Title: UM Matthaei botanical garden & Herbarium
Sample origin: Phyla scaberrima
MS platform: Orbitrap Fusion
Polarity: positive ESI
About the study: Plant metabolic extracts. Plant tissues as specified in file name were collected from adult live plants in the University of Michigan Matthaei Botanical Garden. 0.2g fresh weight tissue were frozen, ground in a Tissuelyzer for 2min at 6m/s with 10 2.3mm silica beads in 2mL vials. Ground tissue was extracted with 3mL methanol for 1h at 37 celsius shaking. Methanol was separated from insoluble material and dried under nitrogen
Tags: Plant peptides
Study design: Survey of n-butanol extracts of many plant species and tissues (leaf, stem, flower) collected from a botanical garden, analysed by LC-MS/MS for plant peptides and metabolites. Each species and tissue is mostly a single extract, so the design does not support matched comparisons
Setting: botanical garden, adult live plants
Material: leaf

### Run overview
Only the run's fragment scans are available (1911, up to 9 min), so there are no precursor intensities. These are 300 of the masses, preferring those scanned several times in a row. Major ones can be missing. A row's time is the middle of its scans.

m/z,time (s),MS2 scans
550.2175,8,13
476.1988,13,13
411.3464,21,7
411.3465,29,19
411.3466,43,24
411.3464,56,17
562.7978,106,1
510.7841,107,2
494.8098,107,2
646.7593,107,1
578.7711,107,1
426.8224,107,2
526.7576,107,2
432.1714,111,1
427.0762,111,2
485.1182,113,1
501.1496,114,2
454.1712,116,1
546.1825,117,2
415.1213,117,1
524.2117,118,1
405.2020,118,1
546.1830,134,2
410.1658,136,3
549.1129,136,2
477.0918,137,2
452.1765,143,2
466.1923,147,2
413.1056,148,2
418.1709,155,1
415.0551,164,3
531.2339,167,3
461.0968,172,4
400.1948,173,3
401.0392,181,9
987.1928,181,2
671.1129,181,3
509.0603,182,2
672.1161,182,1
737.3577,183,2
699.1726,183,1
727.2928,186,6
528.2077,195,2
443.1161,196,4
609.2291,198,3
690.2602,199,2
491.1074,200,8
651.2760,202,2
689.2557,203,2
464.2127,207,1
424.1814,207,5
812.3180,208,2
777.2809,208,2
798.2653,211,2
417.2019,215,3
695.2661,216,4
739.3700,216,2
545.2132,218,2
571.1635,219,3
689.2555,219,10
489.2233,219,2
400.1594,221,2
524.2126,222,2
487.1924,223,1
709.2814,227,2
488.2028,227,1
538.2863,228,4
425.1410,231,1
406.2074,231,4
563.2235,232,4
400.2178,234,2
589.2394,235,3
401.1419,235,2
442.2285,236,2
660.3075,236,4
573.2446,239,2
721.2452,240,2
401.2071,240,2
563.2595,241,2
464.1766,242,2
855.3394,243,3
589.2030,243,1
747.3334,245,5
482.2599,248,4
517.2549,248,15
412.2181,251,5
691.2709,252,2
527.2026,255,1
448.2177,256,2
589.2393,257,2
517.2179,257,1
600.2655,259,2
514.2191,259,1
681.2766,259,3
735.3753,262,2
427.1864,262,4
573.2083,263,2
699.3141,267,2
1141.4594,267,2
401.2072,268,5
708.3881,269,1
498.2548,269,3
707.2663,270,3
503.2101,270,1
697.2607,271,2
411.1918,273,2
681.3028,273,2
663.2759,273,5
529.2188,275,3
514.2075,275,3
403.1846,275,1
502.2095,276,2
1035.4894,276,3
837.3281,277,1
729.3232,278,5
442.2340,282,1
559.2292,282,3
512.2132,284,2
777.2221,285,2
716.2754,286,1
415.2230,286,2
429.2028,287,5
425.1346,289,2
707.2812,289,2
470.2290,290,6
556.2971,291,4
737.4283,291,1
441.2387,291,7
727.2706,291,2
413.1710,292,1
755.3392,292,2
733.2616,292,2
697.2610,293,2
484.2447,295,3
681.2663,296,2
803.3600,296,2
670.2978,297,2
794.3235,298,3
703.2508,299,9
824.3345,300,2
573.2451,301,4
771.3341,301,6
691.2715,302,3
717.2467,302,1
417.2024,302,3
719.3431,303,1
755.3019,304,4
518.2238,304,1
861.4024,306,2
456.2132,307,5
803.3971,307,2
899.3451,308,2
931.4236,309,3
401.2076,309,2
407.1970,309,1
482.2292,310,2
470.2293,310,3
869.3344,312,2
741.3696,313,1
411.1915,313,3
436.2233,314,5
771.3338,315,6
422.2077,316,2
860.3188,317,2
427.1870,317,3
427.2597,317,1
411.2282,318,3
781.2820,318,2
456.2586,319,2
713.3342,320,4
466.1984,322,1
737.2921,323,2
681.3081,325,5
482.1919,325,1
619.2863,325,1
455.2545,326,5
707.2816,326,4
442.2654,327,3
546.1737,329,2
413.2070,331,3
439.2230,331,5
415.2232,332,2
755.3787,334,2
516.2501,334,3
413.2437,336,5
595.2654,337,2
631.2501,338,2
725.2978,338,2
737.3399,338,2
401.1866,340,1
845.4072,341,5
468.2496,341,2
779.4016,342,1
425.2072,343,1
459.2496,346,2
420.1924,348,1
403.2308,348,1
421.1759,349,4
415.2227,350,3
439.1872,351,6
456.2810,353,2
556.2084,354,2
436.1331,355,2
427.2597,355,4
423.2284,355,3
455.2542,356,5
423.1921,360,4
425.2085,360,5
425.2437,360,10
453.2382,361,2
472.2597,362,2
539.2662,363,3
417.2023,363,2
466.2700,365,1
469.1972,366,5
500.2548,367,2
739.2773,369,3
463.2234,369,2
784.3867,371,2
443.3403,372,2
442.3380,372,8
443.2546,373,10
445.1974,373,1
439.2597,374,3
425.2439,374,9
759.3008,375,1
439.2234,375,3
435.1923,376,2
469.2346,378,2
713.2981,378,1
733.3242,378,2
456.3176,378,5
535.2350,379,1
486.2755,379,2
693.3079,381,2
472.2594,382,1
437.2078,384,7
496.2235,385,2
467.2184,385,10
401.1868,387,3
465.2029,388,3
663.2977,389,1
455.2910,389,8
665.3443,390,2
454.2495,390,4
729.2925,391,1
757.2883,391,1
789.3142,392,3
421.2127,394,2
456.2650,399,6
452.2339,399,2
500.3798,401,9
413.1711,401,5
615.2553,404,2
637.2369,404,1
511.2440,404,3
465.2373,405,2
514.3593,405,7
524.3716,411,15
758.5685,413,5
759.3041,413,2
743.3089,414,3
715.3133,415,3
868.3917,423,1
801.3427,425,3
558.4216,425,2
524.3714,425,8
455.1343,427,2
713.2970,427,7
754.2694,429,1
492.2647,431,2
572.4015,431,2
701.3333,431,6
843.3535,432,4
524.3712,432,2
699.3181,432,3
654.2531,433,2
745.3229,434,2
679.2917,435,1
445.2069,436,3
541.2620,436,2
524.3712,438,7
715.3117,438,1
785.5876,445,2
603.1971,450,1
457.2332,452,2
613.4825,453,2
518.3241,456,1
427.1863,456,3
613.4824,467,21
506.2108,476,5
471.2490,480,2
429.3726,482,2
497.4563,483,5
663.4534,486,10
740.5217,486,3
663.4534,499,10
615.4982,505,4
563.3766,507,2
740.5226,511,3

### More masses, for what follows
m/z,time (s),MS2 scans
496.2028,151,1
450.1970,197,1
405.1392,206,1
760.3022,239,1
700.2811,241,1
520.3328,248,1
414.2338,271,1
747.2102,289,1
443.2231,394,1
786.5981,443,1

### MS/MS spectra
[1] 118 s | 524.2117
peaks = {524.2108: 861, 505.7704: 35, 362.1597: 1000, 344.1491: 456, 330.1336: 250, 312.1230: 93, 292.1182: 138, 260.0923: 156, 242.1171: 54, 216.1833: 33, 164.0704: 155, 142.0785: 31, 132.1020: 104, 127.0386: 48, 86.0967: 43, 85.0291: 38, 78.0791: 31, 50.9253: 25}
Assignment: [M+H]+ of C25H33NO11; a weak lead is Deacetylisoipecoside, C=CC1C(OC2OC(CO)C(O)C(O)C2O)OC=C(C(=O)OC)C1CC1NCCc2cc(O)c(O)cc21 or something close to it.
Peaks: 86.0967: C5H12N+ | 127.0386: C6H7O3+ | 132.1020: C6H14NO2+ | 164.0704: C9H10NO2+ | 242.1171: C15H16NO2+ | 260.0923: C14H14NO4+ | 292.1182: C15H18NO5+ | 312.1230: C18H18NO4+ | 330.1336: C18H20NO5+ (C7H14O6 lost) | 344.1491: C19H22NO5+ (C6H12O6 lost) | 362.1597: C19H24NO6+ (C6H10O5 lost) | 524.2108: C25H34NO11+ precursor
Possible structures for C25H33NO11 [M+H]+ (probability): Deacetylisoipecoside, C=CC1C(OC2OC(CO)C(O)C(O)C2O)OC=C(C(=O)OC)C1CC1NCCc2cc(O)c(O)cc21: 38% | other: 62%

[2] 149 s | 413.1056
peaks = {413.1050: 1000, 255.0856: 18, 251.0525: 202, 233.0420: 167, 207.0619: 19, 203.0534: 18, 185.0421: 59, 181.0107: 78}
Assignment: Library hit: Secologanoside 7-methyl ester; C16H22O11; [M+Na]+; C=CC1C(OC2OC(CO)C(O)C(O)C2O)OC=C(C(=O)O)C1CC(=O)O. Isomers are not excluded.
Peaks: 181.0107: C6H6NaO5+ | 185.0421: C6H10NaO5+ | 203.0534: C6H12NaO6+ | 207.0619: C9H12NaO4+ | 233.0420: C10H10NaO5+ (C6H12O6 lost) | 251.0525: C10H12NaO6+ (C6H10O5 lost) | 255.0856: C12H15O6+ (C4H7NaO5 lost) | 413.1050: C16H22NaO11+ precursor

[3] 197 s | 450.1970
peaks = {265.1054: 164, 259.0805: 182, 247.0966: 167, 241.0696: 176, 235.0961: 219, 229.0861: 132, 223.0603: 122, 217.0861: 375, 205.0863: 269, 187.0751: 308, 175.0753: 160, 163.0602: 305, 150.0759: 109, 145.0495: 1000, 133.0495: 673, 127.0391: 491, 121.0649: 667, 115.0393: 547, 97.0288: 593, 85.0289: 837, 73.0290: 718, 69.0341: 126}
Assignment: [M+NH4]+ of C19H28O11; a weak lead is OCC1OC(OCCc2ccc(O)cc2)C(OC2OCC(O)C(O)C2O)C(O)C1O or something close to it. Likely class: Organooxygen compounds.
Peaks: 69.0341: C4H5O+ | 73.0290: C3H5O2+ | 85.0289: C4H5O2+ | 97.0288: C5H5O2+ | 115.0393: C5H7O3+ | 121.0649: C8H9O+ | 127.0391: C6H7O3+ | 133.0495: C5H9O4+ | 145.0495: C6H9O4+ | 150.0759: C5H12NO4+ | 163.0602: C6H11O5+ | 175.0753: C11H11O2+ | 187.0751: C12H11O2+ | 205.0863: C12H13O3+ | 217.0861: C13H13O3+ | 223.0603: C11H11O5+ | 229.0861: C14H13O3+ | 235.0961: C13H15O4+ | 247.0966: C14H15O4+ | 259.0805: C11H15O7+ (C8H17NO4 lost)
Possible structures for C19H28O11 [M+NH4]+ (probability): OCC1OC(OCCc2ccc(O)cc2)C(OC2OCC(O)C(O)C2O)C(O)C1O: 29% | OCCc1ccc(OC2OC(COC3OCC(O)C(O)C3O)C(O)C(O)C2O)cc1: 9% | Oc1ccc(CCOC2OC(COC3OCC(O)C(O)C3O)C(O)C(O)C2O)cc1: 8% | Darendoside A, OCC1OC(OCCc2ccc(O)cc2)C(OC2OCC(O)(CO)C2O)C(O)C1O: 3% | other: 51%

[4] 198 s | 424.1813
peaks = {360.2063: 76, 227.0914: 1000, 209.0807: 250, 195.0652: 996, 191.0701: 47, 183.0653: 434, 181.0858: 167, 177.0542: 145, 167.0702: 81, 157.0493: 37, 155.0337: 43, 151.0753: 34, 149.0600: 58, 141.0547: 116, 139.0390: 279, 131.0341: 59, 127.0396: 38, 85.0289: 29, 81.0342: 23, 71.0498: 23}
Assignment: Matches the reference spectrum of Morroniside. Formula C17H26O11, ion [M+NH4]+, structure COC(=O)C1=COC(OC2OC(CO)C(O)C(O)C2O)C2C(C)OC(O)CC12. Isomers are not excluded. (Organic oxygen compounds > Organooxygen compounds).
Peaks: 127.0396: C6H7O3+ | 131.0341: C5H7O4+ | 139.0390: C7H7O3+ | 141.0547: C7H9O3+ | 149.0600: C9H9O2+ | 151.0753: C9H11O2+ | 157.0493: C7H9O4+ | 167.0702: C9H11O3+ | 177.0542: C10H9O3+ | 181.0858: C10H13O3+ | 183.0653: C9H11O4+ | 191.0701: C11H11O3+ | 195.0652: C10H11O4+ | 209.0807: C11H13O4+ | 227.0914: C11H15O5+ (C6H15NO6 lost)

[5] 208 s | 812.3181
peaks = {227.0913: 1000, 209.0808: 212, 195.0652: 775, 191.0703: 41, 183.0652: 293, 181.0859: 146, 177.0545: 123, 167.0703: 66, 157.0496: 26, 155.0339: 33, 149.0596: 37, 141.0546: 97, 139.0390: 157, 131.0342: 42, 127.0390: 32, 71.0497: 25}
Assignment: [M+NH4]+ of C34H50O21; a weak lead is COC(=O)C1=COC(OC2OC(COC3CC4C(C(=O)OC)=COC(OC5OC(CO)C(O)C(O)C5O)C4C(C)O3)C(O)C(O)C2O)C2C(C)OC(O)CC12 or something close to it. Likely class: Organooxygen compounds.
Peaks: 131.0342: C5H7O4+ | 139.0390: C7H7O3+ | 141.0546: C7H9O3+ | 167.0703: C9H11O3+ | 177.0545: C10H9O3+ | 181.0859: C10H13O3+ | 183.0652: C9H11O4+ | 191.0703: C11H11O3+ | 195.0652: C10H11O4+ | 209.0808: C11H13O4+ | 227.0913: C11H15O5+
Possible structures for C34H50O21 [M+NH4]+ (probability): COC(=O)C1=COC(OC2OC(COC3CC4C(C(=O)OC)=COC(OC5OC(CO)C(O)C(O)C5O)C4C(C)O3)C(O)C(O)C2O)C2C(C)OC(O)CC12: 21% | COC(=O)C1=COC(OC2OC(CO)C(O)C(O)C2O)C2C(C)OC(OC3C(OC4OC=C(C(=O)OC)C5CC(O)OC(C)C45)OC(CO)C(O)C3O)CC12 (in silico): 3% | other: 76%

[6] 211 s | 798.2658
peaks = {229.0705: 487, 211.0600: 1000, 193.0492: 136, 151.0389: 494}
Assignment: [2M+NH4]+ of C16H22O11; a weak lead is Secologanoside 7-methyl ester, C=CC1C(OC2OC(CO)C(O)C(O)C2O)OC=C(C(=O)O)C1CC(=O)O or something close to it. Another ion of the same compound would help confirm this.
Peaks: 151.0389: C8H7O3+ | 193.0492: C10H9O4+ | 211.0600: C10H11O5+ | 229.0705: C10H13O6+

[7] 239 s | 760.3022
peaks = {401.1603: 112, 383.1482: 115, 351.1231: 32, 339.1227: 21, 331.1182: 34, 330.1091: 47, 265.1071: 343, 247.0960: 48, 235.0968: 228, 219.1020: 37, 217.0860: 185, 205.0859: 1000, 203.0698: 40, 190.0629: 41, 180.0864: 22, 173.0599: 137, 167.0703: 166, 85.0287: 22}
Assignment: C34H46O18, seen as [M+NH4]+. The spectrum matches Eleutheroside E, COc1cc(C2OCC3C(c4cc(OC)c(OC5OC(CO)C(O)C(O)C5O)c(OC)c4)OCC23)cc(OC)c1OC1OC(CO)C(O)C(O)C1O (MSI level 2). Isomers are not excluded. (Lignan glycosides).
Peaks: 167.0703: C9H11O3+ | 173.0599: C11H9O2+ | 203.0698: C12H11O3+ | 205.0859: C12H13O3+ | 217.0860: C13H13O3+ | 219.1020: C13H15O3+ | 235.0968: C13H15O4+ | 247.0960: C14H15O4+ | 265.1071: C14H17O5+ | 331.1182: C18H19O6+ | 351.1231: C21H19O5+ | 383.1482: C22H23O6+ | 401.1603: C22H25O7+

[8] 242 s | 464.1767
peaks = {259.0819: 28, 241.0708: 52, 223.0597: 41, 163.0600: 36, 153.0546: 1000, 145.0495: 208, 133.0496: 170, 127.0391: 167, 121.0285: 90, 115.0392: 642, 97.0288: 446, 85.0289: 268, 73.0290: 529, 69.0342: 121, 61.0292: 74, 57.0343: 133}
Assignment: Neutral formula C19H26O12 ([M+NH4]+); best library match Gaultherin, SMILES COC(=O)c1ccccc1OC1OC(COC2OCC(O)C(O)C2O)C(O)C(O)C1O. Stereochemistry is not determined. Belongs to Organooxygen compounds.
Peaks: 57.0343: C3H5O+ | 61.0292: C2H5O2+ | 69.0342: C4H5O+ | 73.0290: C3H5O2+ | 85.0289: C4H5O2+ | 97.0288: C5H5O2+ | 115.0392: C5H7O3+ | 121.0285: C7H5O2+ | 127.0391: C6H7O3+ | 133.0496: C5H9O4+ | 145.0495: C6H9O4+ | 153.0546: C8H9O3+ | 163.0600: C6H11O5+ | 223.0597: C11H11O5+ | 241.0708: C11H13O6+ | 259.0819: C11H15O7+

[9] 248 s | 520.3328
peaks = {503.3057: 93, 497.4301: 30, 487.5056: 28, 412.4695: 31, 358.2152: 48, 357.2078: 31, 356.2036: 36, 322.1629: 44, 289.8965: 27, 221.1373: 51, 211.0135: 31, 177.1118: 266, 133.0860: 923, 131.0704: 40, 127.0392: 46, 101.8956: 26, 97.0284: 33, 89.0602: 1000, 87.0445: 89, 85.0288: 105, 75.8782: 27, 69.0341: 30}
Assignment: Level 3: C22H46O12 | [M+NH4]+ | undecaethylene glycol or isomer | OCCOCCOCCOCCOCCOCCOCCOCCOCCOCCOCCO.
Peaks: 87.0445: C4H7O2+ | 89.0602: C4H9O2+ | 131.0704: C6H11O3+ | 133.0860: C6H13O3+ | 177.1118: C8H17O4+ | 503.3057: C22H47O12+ (NH3 lost)

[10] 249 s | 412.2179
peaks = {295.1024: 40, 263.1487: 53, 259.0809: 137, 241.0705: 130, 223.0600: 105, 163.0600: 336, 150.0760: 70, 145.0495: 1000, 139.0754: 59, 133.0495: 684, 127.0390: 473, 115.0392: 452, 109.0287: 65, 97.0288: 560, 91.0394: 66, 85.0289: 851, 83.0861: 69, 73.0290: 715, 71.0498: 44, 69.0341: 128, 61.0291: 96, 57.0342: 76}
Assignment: 3-Hexenylvicianoside, C17H30O10, [M+NH4]+, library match (level 2). SMILES CCC=CCCOC1OC(COC2OCC(O)C(O)C2O)C(O)C(O)C1O A positional isomer or stereoisomer could give the same spectrum. (Lipids and lipid-like molecules > Fatty Acyls).
Peaks: 57.0342: C3H5O+ | 61.0291: C2H5O2+ | 69.0341: C4H5O+ | 71.0498: C4H7O+ | 73.0290: C3H5O2+ | 83.0861: C6H11+ | 85.0289: C4H5O2+ | 91.0394: C3H7O3+ | 97.0288: C5H5O2+ | 109.0287: C6H5O2+ | 115.0392: C5H7O3+ | 127.0390: C6H7O3+ | 133.0495: C5H9O4+ | 139.0754: C8H11O2+ | 145.0495: C6H9O4+ | 150.0760: C5H12NO4+ | 163.0600: C6H11O5+ | 223.0600: C11H11O5+ | 263.1487: C12H23O6+ (C5H11NO4 lost) | 295.1024: C11H19O9+ (C6H15NO lost)

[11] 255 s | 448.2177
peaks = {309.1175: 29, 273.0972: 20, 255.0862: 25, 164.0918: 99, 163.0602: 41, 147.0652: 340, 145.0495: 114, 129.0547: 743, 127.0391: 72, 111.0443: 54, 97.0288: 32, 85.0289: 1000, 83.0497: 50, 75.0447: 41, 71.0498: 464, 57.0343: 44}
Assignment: [M+NH4]+ of C20H30O10; a weak lead is CC1OC(OC2C(O)C(CO)OC(OCCc3ccccc3)C2O)C(O)C(O)C1O or something close to it. Likely class: Organooxygen compounds.
Peaks: 57.0343: C3H5O+ | 71.0498: C4H7O+ | 75.0447: C3H7O2+ | 83.0497: C5H7O+ | 85.0289: C4H5O2+ | 111.0443: C6H7O2+ | 127.0391: C6H7O3+ | 129.0547: C6H9O3+ | 145.0495: C6H9O4+ | 147.0652: C6H11O4+ | 163.0602: C6H11O5+ | 164.0918: C6H14NO4+

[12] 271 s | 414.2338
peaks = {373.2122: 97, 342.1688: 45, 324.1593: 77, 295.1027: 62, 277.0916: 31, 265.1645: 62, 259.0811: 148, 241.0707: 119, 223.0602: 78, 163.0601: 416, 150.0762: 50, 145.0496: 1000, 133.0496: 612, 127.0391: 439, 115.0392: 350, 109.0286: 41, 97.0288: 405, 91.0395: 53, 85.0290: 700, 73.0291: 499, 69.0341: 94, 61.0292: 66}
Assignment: [M+NH4]+ of C17H32O10; a weak lead is hexyl 6-O-pentopyranosylhexopyranoside, CCCCCCOC1OC(COC2OCC(O)C(O)C2O)C(O)C(O)C1O or something close to it. Likely class: Fatty Acyls.
Peaks: 61.0292: C2H5O2+ | 69.0341: C4H5O+ | 73.0291: C3H5O2+ | 85.0290: C4H5O2+ | 91.0395: C3H7O3+ | 97.0288: C5H5O2+ | 109.0286: C6H5O2+ | 115.0392: C5H7O3+ | 127.0391: C6H7O3+ | 133.0496: C5H9O4+ | 145.0496: C6H9O4+ | 150.0762: C5H12NO4+ | 163.0601: C6H11O5+ | 223.0602: C11H11O5+ | 265.1645: C12H25O6+ (C5H11NO4 lost)
Possible structures for C17H32O10 [M+NH4]+ (probability): hexyl 6-O-pentopyranosylhexopyranoside, CCCCCCOC1OC(COC2OCC(O)C(O)C2O)C(O)C(O)C1O: 42% | 1-Hexanol arabinosylglucoside, CCCCCCOC1OC(COC2OC(CO)C(O)C2O)C(O)C(O)C1O: 9% | other: 49%

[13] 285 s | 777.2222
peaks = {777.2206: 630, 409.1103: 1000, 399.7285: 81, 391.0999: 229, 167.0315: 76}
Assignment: [M+Na]+ of C34H42O19: 3',6-Disinapoylsucrose, COc1cc(C=CC(=O)OCC2OC(OC3(CO)OC(CO)C(O)C3OC(=O)C=Cc3cc(OC)c(O)c(OC)c3)C(O)C(O)C2O)cc(OC)c1O, or an isomer much like it. Likely class: Cinnamic acids and derivatives.
Peaks: 167.0315: C6H8NaO4+ | 391.0999: C17H20NaO9+ | 409.1103: C17H22NaO10+ | 777.2206: C34H42NaO19+ precursor
Possible structures for C34H42O19 [M+Na]+ (probability): 3',6-Disinapoylsucrose, COc1cc(C=CC(=O)OCC2OC(OC3(CO)OC(CO)C(O)C3OC(=O)C=Cc3cc(OC)c(O)c(OC)c3)C(O)C(O)C2O)cc(OC)c1O: 12% | COc1cc(C=CC(=O)OC2C(OC3(CO)OC(CO)C(O)C3OC(=O)C=Cc3cc(OC)c(O)c(OC)c3)OC(CO)C(O)C2O)cc(OC)c1O: 9% | Sibiricose A4, COc1cc(C=CC(=O)OC2C(CO)OC(OC3(CO)OC(CO)C(O)C3OC(=O)C=Cc3cc(OC)c(O)c(OC)c3)C(O)C2O)cc(OC)c1O: 8% | COc1cc(C=CC(=O)OCC2OC(CO)(OC3OC(CO)C(O)C(OC(=O)C=Cc4cc(OC)c(O)c(OC)c4)C3O)C(O)C2O)cc(OC)c1O: 5% | COc1cc(C=CC(=O)OCC2OC(OC3(CO)OC(COC(=O)C=Cc4cc(OC)c(O)c(OC)c4)C(O)C3O)C(O)C(O)C2O)cc(OC)c1O: 4% | other: 62%

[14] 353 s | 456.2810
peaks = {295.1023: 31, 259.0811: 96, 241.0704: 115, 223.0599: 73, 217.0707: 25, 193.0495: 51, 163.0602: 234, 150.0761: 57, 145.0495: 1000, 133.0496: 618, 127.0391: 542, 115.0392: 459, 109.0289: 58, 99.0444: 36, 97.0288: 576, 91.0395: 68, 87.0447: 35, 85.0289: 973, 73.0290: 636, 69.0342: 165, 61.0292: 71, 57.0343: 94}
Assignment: [M+NH4]+ of C20H38O10; a weak lead is CCCCCCCCOC1OC(COC2OC(C)C(O)C(O)C2O)C(O)C(O)C1O or something close to it. Likely class: Fatty Acyls.
Peaks: 57.0343: C3H5O+ | 61.0292: C2H5O2+ | 69.0342: C4H5O+ | 73.0290: C3H5O2+ | 85.0289: C4H5O2+ | 91.0395: C3H7O3+ | 97.0288: C5H5O2+ | 109.0289: C6H5O2+ | 115.0392: C5H7O3+ | 127.0391: C6H7O3+ | 133.0496: C5H9O4+ | 145.0495: C6H9O4+ | 150.0761: C5H12NO4+ | 163.0602: C6H11O5+ | 193.0495: C10H9O4+ | 223.0599: C11H11O5+ | 241.0704: C11H13O6+

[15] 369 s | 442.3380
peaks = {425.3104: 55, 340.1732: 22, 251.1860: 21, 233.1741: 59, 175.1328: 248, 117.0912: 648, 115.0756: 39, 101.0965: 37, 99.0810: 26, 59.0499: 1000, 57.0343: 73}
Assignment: [M+NH4]+ of C21H44O8, probably PPG (7), CC(O)COC(C)COC(C)COC(C)COC(C)COC(C)COC(C)CO. Likely class: Organooxygen compounds.
Peaks: 57.0343: C3H5O+ | 59.0499: C3H7O+ | 117.0912: C6H13O2+ | 175.1328: C9H19O3+ | 233.1741: C12H25O4+ | 425.3104: C21H45O8+ (NH3 lost)
Possible structures for C21H44O8 [M+NH4]+ (probability): PPG (7), CC(O)COC(C)COC(C)COC(C)COC(C)COC(C)COC(C)CO: 86% | CC(O)COCC(C)OCC(C)OCC(C)OCC(C)OCC(C)OCC(C)O: 3% | other: 11%

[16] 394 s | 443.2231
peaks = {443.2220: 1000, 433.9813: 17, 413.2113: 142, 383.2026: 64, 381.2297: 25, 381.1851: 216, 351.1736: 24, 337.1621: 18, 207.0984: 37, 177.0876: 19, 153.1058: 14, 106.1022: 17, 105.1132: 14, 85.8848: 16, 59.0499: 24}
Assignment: [M+Na]+ of C16H32N6O7; a weak lead is COCOCN(COC)c1nc(N(COC)COC)nc(N(COC)COC)n1 or something close to it. Likely class: Organonitrogen compounds.
Peaks: 59.0499: C3H7O+ | 337.1621: C14H21N6O4+ | 381.1851: C14H26N6NaO5+ (C2H6O2 lost) | 413.2113: C15H30N6NaO6+ (CH2O lost) | 443.2220: C16H32N6NaO7+ precursor
Possible structures for C16H32N6O7 [M+Na]+ (probability): COCOCN(COC)c1nc(N(COC)COC)nc(N(COC)COC)n1: 27% | COCN(COC)c1nc(N(COC)COC)nc(N(COC)COCCO)n1 (in silico): 12% | other: 61%

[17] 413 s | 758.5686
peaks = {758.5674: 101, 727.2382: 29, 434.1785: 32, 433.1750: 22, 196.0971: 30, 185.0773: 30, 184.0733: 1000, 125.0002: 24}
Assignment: phosphatidylcholine; PC 34:2; C42H80NO8P; [M+H]+.
Peaks: 184.0733: C5H15NO4P+ | 758.5674: C42H81NO8P+ precursor

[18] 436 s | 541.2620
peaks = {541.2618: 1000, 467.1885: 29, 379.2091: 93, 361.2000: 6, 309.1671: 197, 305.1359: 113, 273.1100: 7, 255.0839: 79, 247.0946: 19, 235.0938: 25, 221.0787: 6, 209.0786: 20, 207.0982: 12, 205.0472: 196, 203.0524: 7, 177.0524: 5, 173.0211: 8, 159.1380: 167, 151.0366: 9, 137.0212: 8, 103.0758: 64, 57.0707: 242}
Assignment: [M+Na]+ of C25H42O11; a weak lead is C=CC1C(OC2OC(CO)C(O)C(O)C2O)OC=C(C(=O)OC)C1CC(OCCCC)OCCCC or something close to it. Likely class: Prenol lipids.
Peaks: 57.0707: C4H9+ | 103.0758: C5H11O2+ | 159.1380: C9H19O2+ | 205.0472: C9H10NaO4+ | 209.0786: C9H14NaO4+ | 235.0938: C11H16NaO4+ | 247.0946: C12H16NaO4+ | 255.0839: C10H16NaO6+ | 305.1359: C15H22NaO5+ | 309.1671: C15H26NaO5+ | 379.2091: C19H32NaO6+ (C6H10O5 lost) | 467.1885: C21H32NaO10+ (C4H10O lost) | 541.2618: C25H42NaO11+ precursor

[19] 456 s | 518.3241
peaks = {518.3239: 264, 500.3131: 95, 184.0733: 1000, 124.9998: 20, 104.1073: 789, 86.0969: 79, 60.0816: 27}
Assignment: Fragments are those of a lysophosphatidylcholine. Mass fits LPC 18:3, C26H48NO7P, as [M+H]+.
Peaks: 86.0969: C5H12N+ | 104.1073: C5H14NO+ | 184.0733: C5H15NO4P+ | 500.3131: C26H47NO6P+ (H2O lost) | 518.3239: C26H49NO7P+ precursor

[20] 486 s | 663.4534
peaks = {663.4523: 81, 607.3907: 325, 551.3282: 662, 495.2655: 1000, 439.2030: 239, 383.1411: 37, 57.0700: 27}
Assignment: [M+H]+, C42H63O4P, CC(C)(C)c1ccc(OP(=O)(Oc2ccc(C(C)(C)C)cc2C(C)(C)C)Oc2ccc(C(C)(C)C)cc2C(C)(C)C)c(C(C)(C)C)c1, Tris(2,4-di-tert-butylphenyl)phosphate [level 2].
Peaks: 383.1411: C22H24O4P+ | 439.2030: C26H32O4P+ | 495.2655: C30H40O4P+ (C12H24 lost) | 551.3282: C34H48O4P+ (C8H16 lost) | 607.3907: C38H56O4P+ (C4H8 lost) | 663.4523: C42H64O4P+ precursor

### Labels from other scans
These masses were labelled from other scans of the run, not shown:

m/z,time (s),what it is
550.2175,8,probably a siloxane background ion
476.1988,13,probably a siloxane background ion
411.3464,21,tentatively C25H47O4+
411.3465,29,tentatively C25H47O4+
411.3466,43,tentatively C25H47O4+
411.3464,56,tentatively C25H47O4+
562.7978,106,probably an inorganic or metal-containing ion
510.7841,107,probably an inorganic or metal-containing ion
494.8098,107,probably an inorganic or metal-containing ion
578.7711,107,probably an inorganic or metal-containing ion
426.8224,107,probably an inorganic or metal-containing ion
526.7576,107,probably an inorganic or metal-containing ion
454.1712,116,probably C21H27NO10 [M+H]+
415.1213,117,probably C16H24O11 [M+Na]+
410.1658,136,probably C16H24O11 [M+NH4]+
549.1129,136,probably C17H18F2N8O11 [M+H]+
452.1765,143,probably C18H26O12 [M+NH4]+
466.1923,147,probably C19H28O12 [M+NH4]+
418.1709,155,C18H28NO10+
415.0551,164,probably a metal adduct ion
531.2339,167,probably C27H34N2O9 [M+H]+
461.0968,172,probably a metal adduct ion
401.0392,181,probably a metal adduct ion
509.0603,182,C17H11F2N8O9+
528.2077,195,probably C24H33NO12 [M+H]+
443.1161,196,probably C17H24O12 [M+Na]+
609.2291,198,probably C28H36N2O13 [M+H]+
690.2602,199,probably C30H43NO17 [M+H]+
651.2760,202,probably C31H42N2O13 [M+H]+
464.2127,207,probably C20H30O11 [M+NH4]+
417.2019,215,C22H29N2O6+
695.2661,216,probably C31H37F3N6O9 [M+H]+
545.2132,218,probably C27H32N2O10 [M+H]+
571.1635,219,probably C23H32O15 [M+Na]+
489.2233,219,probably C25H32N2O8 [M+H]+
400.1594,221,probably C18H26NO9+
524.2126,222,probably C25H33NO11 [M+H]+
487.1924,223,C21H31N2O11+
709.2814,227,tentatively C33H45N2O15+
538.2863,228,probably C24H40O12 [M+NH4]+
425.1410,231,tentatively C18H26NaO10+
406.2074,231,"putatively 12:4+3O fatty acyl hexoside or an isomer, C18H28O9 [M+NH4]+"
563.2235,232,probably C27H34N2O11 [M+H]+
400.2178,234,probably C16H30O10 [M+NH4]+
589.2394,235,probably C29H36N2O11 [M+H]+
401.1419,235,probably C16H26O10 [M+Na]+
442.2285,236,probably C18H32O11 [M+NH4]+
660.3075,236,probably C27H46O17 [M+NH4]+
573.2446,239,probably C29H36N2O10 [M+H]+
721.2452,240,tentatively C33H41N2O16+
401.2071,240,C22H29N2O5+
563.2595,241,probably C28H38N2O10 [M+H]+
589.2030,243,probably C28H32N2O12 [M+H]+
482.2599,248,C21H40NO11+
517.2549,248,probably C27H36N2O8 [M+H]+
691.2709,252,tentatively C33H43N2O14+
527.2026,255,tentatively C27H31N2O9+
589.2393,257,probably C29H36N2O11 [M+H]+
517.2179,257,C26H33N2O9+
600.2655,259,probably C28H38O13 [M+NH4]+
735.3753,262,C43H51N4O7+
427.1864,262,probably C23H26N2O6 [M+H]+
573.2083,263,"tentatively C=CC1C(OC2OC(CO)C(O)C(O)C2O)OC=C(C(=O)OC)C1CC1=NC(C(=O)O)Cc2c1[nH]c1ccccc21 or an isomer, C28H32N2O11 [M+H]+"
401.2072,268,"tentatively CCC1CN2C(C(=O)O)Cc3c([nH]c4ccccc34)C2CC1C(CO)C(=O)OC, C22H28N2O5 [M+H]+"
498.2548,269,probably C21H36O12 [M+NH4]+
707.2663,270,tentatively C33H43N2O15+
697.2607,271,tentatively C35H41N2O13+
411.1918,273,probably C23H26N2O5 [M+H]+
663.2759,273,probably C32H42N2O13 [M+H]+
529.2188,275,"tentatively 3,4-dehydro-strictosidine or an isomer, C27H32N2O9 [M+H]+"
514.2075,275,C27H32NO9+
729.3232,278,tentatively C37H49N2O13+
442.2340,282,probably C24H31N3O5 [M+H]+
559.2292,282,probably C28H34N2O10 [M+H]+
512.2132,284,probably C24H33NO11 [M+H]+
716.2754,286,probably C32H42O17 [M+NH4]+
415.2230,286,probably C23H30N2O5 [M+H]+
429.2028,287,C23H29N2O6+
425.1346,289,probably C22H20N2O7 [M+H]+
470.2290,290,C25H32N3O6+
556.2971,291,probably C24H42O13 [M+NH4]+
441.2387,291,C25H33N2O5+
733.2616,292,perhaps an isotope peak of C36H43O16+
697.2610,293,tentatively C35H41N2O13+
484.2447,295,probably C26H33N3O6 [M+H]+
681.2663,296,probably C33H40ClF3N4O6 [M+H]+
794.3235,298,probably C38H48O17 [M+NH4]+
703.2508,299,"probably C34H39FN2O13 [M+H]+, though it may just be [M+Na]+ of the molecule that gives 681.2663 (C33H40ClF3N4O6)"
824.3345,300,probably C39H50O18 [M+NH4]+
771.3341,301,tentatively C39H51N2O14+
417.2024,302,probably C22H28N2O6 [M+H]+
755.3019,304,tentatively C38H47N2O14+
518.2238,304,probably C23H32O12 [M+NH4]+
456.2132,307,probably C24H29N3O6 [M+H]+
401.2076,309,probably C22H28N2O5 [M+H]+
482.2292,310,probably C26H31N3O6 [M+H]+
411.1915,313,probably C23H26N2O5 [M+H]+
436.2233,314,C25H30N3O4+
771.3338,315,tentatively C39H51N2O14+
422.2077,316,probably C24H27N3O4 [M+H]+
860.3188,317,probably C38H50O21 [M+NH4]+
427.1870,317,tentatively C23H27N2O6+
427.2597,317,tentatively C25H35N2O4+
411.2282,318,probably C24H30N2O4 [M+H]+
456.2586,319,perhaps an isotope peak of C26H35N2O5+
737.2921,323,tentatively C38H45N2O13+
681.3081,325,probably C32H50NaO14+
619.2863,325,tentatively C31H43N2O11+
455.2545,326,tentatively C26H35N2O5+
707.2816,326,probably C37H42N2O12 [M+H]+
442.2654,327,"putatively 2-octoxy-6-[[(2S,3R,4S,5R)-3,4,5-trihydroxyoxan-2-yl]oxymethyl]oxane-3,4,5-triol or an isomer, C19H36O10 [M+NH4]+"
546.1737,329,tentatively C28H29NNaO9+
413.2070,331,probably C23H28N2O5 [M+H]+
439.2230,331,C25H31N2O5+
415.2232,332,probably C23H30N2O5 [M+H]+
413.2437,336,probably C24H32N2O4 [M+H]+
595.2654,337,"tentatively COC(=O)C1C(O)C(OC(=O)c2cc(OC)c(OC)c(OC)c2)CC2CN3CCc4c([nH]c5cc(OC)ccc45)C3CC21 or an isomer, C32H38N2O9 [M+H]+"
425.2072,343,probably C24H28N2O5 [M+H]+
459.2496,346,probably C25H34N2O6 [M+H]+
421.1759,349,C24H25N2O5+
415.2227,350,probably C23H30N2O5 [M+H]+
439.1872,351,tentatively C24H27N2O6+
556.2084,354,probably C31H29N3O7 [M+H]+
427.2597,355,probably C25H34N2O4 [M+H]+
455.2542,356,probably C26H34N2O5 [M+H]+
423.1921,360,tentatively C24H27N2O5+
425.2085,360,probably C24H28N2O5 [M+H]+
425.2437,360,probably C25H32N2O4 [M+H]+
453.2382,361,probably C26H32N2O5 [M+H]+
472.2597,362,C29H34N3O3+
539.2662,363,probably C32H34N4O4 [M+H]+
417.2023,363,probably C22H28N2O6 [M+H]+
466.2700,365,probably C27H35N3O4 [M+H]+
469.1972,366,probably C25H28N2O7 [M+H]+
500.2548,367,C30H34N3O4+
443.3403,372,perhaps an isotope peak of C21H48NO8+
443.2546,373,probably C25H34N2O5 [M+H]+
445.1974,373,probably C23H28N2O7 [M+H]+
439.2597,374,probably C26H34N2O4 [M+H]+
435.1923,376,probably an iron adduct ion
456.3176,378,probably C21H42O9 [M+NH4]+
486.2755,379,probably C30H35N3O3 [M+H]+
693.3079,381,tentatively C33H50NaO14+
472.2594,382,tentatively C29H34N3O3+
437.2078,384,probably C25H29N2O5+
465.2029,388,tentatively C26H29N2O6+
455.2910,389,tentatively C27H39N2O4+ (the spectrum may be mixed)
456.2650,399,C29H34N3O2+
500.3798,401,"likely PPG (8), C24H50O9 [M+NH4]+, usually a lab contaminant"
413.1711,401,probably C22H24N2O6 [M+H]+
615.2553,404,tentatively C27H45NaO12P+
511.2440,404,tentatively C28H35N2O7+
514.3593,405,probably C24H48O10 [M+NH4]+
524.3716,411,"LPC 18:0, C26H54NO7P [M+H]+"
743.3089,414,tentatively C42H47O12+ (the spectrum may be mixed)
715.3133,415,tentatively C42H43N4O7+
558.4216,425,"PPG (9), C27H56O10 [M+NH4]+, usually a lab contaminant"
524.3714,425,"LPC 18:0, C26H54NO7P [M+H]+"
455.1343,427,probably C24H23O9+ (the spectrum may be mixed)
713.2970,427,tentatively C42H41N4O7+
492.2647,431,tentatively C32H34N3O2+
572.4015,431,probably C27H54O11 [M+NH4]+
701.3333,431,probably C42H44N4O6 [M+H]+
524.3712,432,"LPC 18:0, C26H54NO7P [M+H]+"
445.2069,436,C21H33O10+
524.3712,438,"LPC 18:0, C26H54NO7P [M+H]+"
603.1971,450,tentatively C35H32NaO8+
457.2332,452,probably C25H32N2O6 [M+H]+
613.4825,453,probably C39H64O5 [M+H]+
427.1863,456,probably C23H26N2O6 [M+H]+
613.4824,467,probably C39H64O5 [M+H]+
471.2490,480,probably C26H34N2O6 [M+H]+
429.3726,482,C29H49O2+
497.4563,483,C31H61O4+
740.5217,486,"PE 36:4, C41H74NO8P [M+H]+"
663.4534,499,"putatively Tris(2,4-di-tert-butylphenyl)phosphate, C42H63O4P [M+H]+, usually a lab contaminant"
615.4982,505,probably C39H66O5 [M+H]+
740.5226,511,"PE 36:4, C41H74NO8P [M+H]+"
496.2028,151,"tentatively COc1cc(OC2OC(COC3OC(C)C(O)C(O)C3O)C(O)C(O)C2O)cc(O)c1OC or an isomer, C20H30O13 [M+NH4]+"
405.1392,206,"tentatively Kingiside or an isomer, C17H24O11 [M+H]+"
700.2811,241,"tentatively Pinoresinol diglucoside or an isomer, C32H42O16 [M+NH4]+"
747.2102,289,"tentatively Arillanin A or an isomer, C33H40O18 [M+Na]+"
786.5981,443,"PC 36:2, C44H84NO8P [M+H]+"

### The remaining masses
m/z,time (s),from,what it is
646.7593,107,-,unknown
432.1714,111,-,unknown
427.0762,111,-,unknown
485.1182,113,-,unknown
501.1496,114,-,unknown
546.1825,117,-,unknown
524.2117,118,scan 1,"tentatively Deacetylisoipecoside or an isomer, C25H33NO11 [M+H]+"
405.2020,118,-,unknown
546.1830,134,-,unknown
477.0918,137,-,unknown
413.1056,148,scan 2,"putatively Secologanoside 7-methyl ester or an isomer, C16H22O11 [M+Na]+"
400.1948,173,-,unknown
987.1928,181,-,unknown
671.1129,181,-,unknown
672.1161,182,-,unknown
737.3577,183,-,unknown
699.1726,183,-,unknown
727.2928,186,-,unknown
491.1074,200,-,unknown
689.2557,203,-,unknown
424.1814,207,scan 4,"putatively Morroniside or an isomer, C17H26O11 [M+NH4]+"
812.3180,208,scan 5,"tentatively COC(=O)C1=COC(OC2OC(COC3CC4C(C(=O)OC)=COC(OC5OC(CO)C(O)C(O)C5O)C4C(C)O3)C(O)C(O)C2O)C2C(C)OC(O)CC12 or an isomer, C34H50O21 [M+NH4]+"
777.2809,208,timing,probably [M+H-H2O]+ of the molecule that gives 812.3180 (C34H50O21)
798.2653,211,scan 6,"tentatively Secologanoside 7-methyl ester or an isomer, C16H22O11 [2M+NH4]+"
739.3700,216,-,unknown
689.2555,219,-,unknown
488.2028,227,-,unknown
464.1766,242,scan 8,"putatively Gaultherin or an isomer, C19H26O12 [M+NH4]+"
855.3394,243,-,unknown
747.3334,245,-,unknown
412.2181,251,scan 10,"putatively 3-Hexenylvicianoside or an isomer, C17H30O10 [M+NH4]+"
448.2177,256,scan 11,"tentatively CC1OC(OC2C(O)C(CO)OC(OCCc3ccccc3)C2O)C(O)C(O)C1O or an isomer, C20H30O10 [M+NH4]+"
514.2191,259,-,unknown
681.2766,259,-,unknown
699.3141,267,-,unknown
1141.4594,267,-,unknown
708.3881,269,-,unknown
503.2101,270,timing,probably [M+Na]+ of the molecule that gives 498.2548 (C21H36O12)
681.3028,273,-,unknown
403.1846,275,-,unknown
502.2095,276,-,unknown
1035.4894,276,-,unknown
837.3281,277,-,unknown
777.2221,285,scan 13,"3',6-Disinapoylsucrose or an isomer, C34H42O19 [M+Na]+"
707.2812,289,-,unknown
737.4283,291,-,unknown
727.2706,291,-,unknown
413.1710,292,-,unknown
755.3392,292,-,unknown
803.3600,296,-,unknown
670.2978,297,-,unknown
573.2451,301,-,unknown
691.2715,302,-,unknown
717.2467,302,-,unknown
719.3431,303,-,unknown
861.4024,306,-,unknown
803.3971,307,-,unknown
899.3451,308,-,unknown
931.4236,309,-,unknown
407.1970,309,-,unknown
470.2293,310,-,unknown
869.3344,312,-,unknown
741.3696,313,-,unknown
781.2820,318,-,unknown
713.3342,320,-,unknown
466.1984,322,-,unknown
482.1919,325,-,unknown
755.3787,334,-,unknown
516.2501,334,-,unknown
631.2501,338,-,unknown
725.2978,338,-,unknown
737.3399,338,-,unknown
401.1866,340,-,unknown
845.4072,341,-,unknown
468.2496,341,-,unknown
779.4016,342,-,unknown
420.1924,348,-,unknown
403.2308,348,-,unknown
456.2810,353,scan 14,"tentatively CCCCCCCCOC1OC(COC2OC(C)C(O)C(O)C2O)C(O)C(O)C1O or an isomer, C20H38O10 [M+NH4]+"
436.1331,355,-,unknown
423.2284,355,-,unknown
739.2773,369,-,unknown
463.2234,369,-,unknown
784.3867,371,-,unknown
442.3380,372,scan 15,"likely PPG (7), C21H44O8 [M+NH4]+, usually a lab contaminant"
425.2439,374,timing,probably [M+H-H2O]+ of the molecule that gives 443.2546 (C25H34N2O5)
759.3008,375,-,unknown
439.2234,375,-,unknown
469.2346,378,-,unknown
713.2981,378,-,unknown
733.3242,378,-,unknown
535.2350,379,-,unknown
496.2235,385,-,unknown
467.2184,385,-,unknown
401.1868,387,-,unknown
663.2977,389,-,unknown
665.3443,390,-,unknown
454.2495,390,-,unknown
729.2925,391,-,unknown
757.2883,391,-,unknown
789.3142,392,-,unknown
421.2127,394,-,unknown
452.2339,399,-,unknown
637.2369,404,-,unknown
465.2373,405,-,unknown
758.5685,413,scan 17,"PC 34:2, C42H80NO8P [M+H]+"
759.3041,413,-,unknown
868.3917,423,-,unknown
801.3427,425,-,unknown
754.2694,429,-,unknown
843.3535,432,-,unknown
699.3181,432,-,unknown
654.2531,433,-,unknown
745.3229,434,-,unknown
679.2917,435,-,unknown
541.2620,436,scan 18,"tentatively C=CC1C(OC2OC(CO)C(O)C(O)C2O)OC=C(C(=O)OC)C1CC(OCCCC)OCCCC or an isomer, C25H42O11 [M+Na]+"
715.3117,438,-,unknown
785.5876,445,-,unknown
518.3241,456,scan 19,"LPC 18:3, C26H48NO7P [M+H]+"
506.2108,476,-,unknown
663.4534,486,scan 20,"putatively Tris(2,4-di-tert-butylphenyl)phosphate, C42H63O4P [M+H]+, usually a lab contaminant"
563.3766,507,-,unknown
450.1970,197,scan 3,"tentatively OCC1OC(OCCc2ccc(O)cc2)C(OC2OCC(O)C(O)C2O)C(O)C1O or an isomer, C19H28O11 [M+NH4]+"
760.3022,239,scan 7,"putatively Eleutheroside E or an isomer, C34H46O18 [M+NH4]+"
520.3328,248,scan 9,"tentatively undecaethylene glycol or an isomer, C22H46O12 [M+NH4]+, usually a lab contaminant"
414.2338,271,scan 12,"tentatively hexyl 6-O-pentopyranosylhexopyranoside or an isomer, C17H32O10 [M+NH4]+"
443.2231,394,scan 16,"tentatively COCOCN(COC)c1nc(N(COC)COC)nc(N(COC)COC)n1 or an isomer, C16H32N6O7 [M+Na]+, usually a lab contaminant"

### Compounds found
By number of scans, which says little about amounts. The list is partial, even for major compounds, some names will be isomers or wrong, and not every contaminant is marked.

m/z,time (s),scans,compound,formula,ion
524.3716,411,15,LPC 18:0,C26H54NO7P,[M+H]+
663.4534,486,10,"putatively Tris(2,4-di-tert-butylphenyl)phosphate, usually a lab contaminant",C42H63O4P,[M+H]+
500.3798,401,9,"likely PPG (8), usually a lab contaminant",C24H50O9,[M+NH4]+
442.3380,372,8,"likely PPG (7), usually a lab contaminant",C21H44O8,[M+NH4]+
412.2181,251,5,putatively 3-Hexenylvicianoside or an isomer,C17H30O10,[M+NH4]+
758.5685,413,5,PC 34:2,C42H80NO8P,[M+H]+
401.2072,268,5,tentatively CCC1CN2C(C(=O)O)Cc3c([nH]c4ccccc34)C2CC1C(CO)C(=O)OC,C22H28N2O5,[M+H]+
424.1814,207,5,putatively Morroniside or an isomer,C17H26O11,[M+NH4]+
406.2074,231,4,putatively 12:4+3O fatty acyl hexoside or an isomer,C18H28O9,[M+NH4]+
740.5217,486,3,PE 36:4,C41H74NO8P,[M+H]+
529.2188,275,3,"tentatively 3,4-dehydro-strictosidine or an isomer",C27H32N2O9,[M+H]+
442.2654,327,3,"putatively 2-octoxy-6-[[(2S,3R,4S,5R)-3,4,5-trihydroxyoxan-2-yl]oxymethyl]oxane-3,4,5-triol or an isomer",C19H36O10,[M+NH4]+
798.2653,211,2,tentatively Secologanoside 7-methyl ester or an isomer,C16H22O11,[2M+NH4]+
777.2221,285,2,"3',6-Disinapoylsucrose or an isomer",C34H42O19,[M+Na]+
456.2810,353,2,tentatively CCCCCCCCOC1OC(COC2OC(C)C(O)C(O)C2O)C(O)C(O)C1O or an isomer,C20H38O10,[M+NH4]+
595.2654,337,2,tentatively COC(=O)C1C(O)C(OC(=O)c2cc(OC)c(OC)c(OC)c2)CC2CN3CCc4c([nH]c5cc(OC)ccc45)C3CC21 or an isomer,C32H38N2O9,[M+H]+
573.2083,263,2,tentatively C=CC1C(OC2OC(CO)C(O)C(O)C2O)OC=C(C(=O)OC)C1CC1=NC(C(=O)O)Cc2c1[nH]c1ccccc21 or an isomer,C28H32N2O11,[M+H]+
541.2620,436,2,tentatively C=CC1C(OC2OC(CO)C(O)C(O)C2O)OC=C(C(=O)OC)C1CC(OCCCC)OCCCC or an isomer,C25H42O11,[M+Na]+
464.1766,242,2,putatively Gaultherin or an isomer,C19H26O12,[M+NH4]+
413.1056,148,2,putatively Secologanoside 7-methyl ester or an isomer,C16H22O11,[M+Na]+
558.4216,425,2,"PPG (9), usually a lab contaminant",C27H56O10,[M+NH4]+
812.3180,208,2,tentatively COC(=O)C1=COC(OC2OC(COC3CC4C(C(=O)OC)=COC(OC5OC(CO)C(O)C(O)C5O)C4C(C)O3)C(O)C(O)C2O)C2C(C)OC(O)CC12 or an isomer,C34H50O21,[M+NH4]+
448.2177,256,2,tentatively CC1OC(OC2C(O)C(CO)OC(OCCc3ccccc3)C2O)C(O)C(O)C1O or an isomer,C20H30O10,[M+NH4]+
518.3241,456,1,LPC 18:3,C26H48NO7P,[M+H]+
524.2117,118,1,tentatively Deacetylisoipecoside or an isomer,C25H33NO11,[M+H]+
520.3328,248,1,"tentatively undecaethylene glycol or an isomer, usually a lab contaminant",C22H46O12,[M+NH4]+
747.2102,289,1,tentatively Arillanin A or an isomer,C33H40O18,[M+Na]+
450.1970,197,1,tentatively OCC1OC(OCCc2ccc(O)cc2)C(OC2OCC(O)C(O)C2O)C(O)C1O or an isomer,C19H28O11,[M+NH4]+
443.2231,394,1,"tentatively COCOCN(COC)c1nc(N(COC)COC)nc(N(COC)COC)n1 or an isomer, usually a lab contaminant",C16H32N6O7,[M+Na]+
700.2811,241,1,tentatively Pinoresinol diglucoside or an isomer,C32H42O16,[M+NH4]+
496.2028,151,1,tentatively COc1cc(OC2OC(COC3OC(C)C(O)C(O)C3O)C(O)C(O)C2O)cc(O)c1OC or an isomer,C20H30O13,[M+NH4]+
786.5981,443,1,PC 36:2,C44H84NO8P,[M+H]+
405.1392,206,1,tentatively Kingiside or an isomer,C17H24O11,[M+H]+
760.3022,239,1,putatively Eleutheroside E or an isomer,C34H46O18,[M+NH4]+
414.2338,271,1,tentatively hexyl 6-O-pentopyranosylhexopyranoside or an isomer,C17H32O10,[M+NH4]+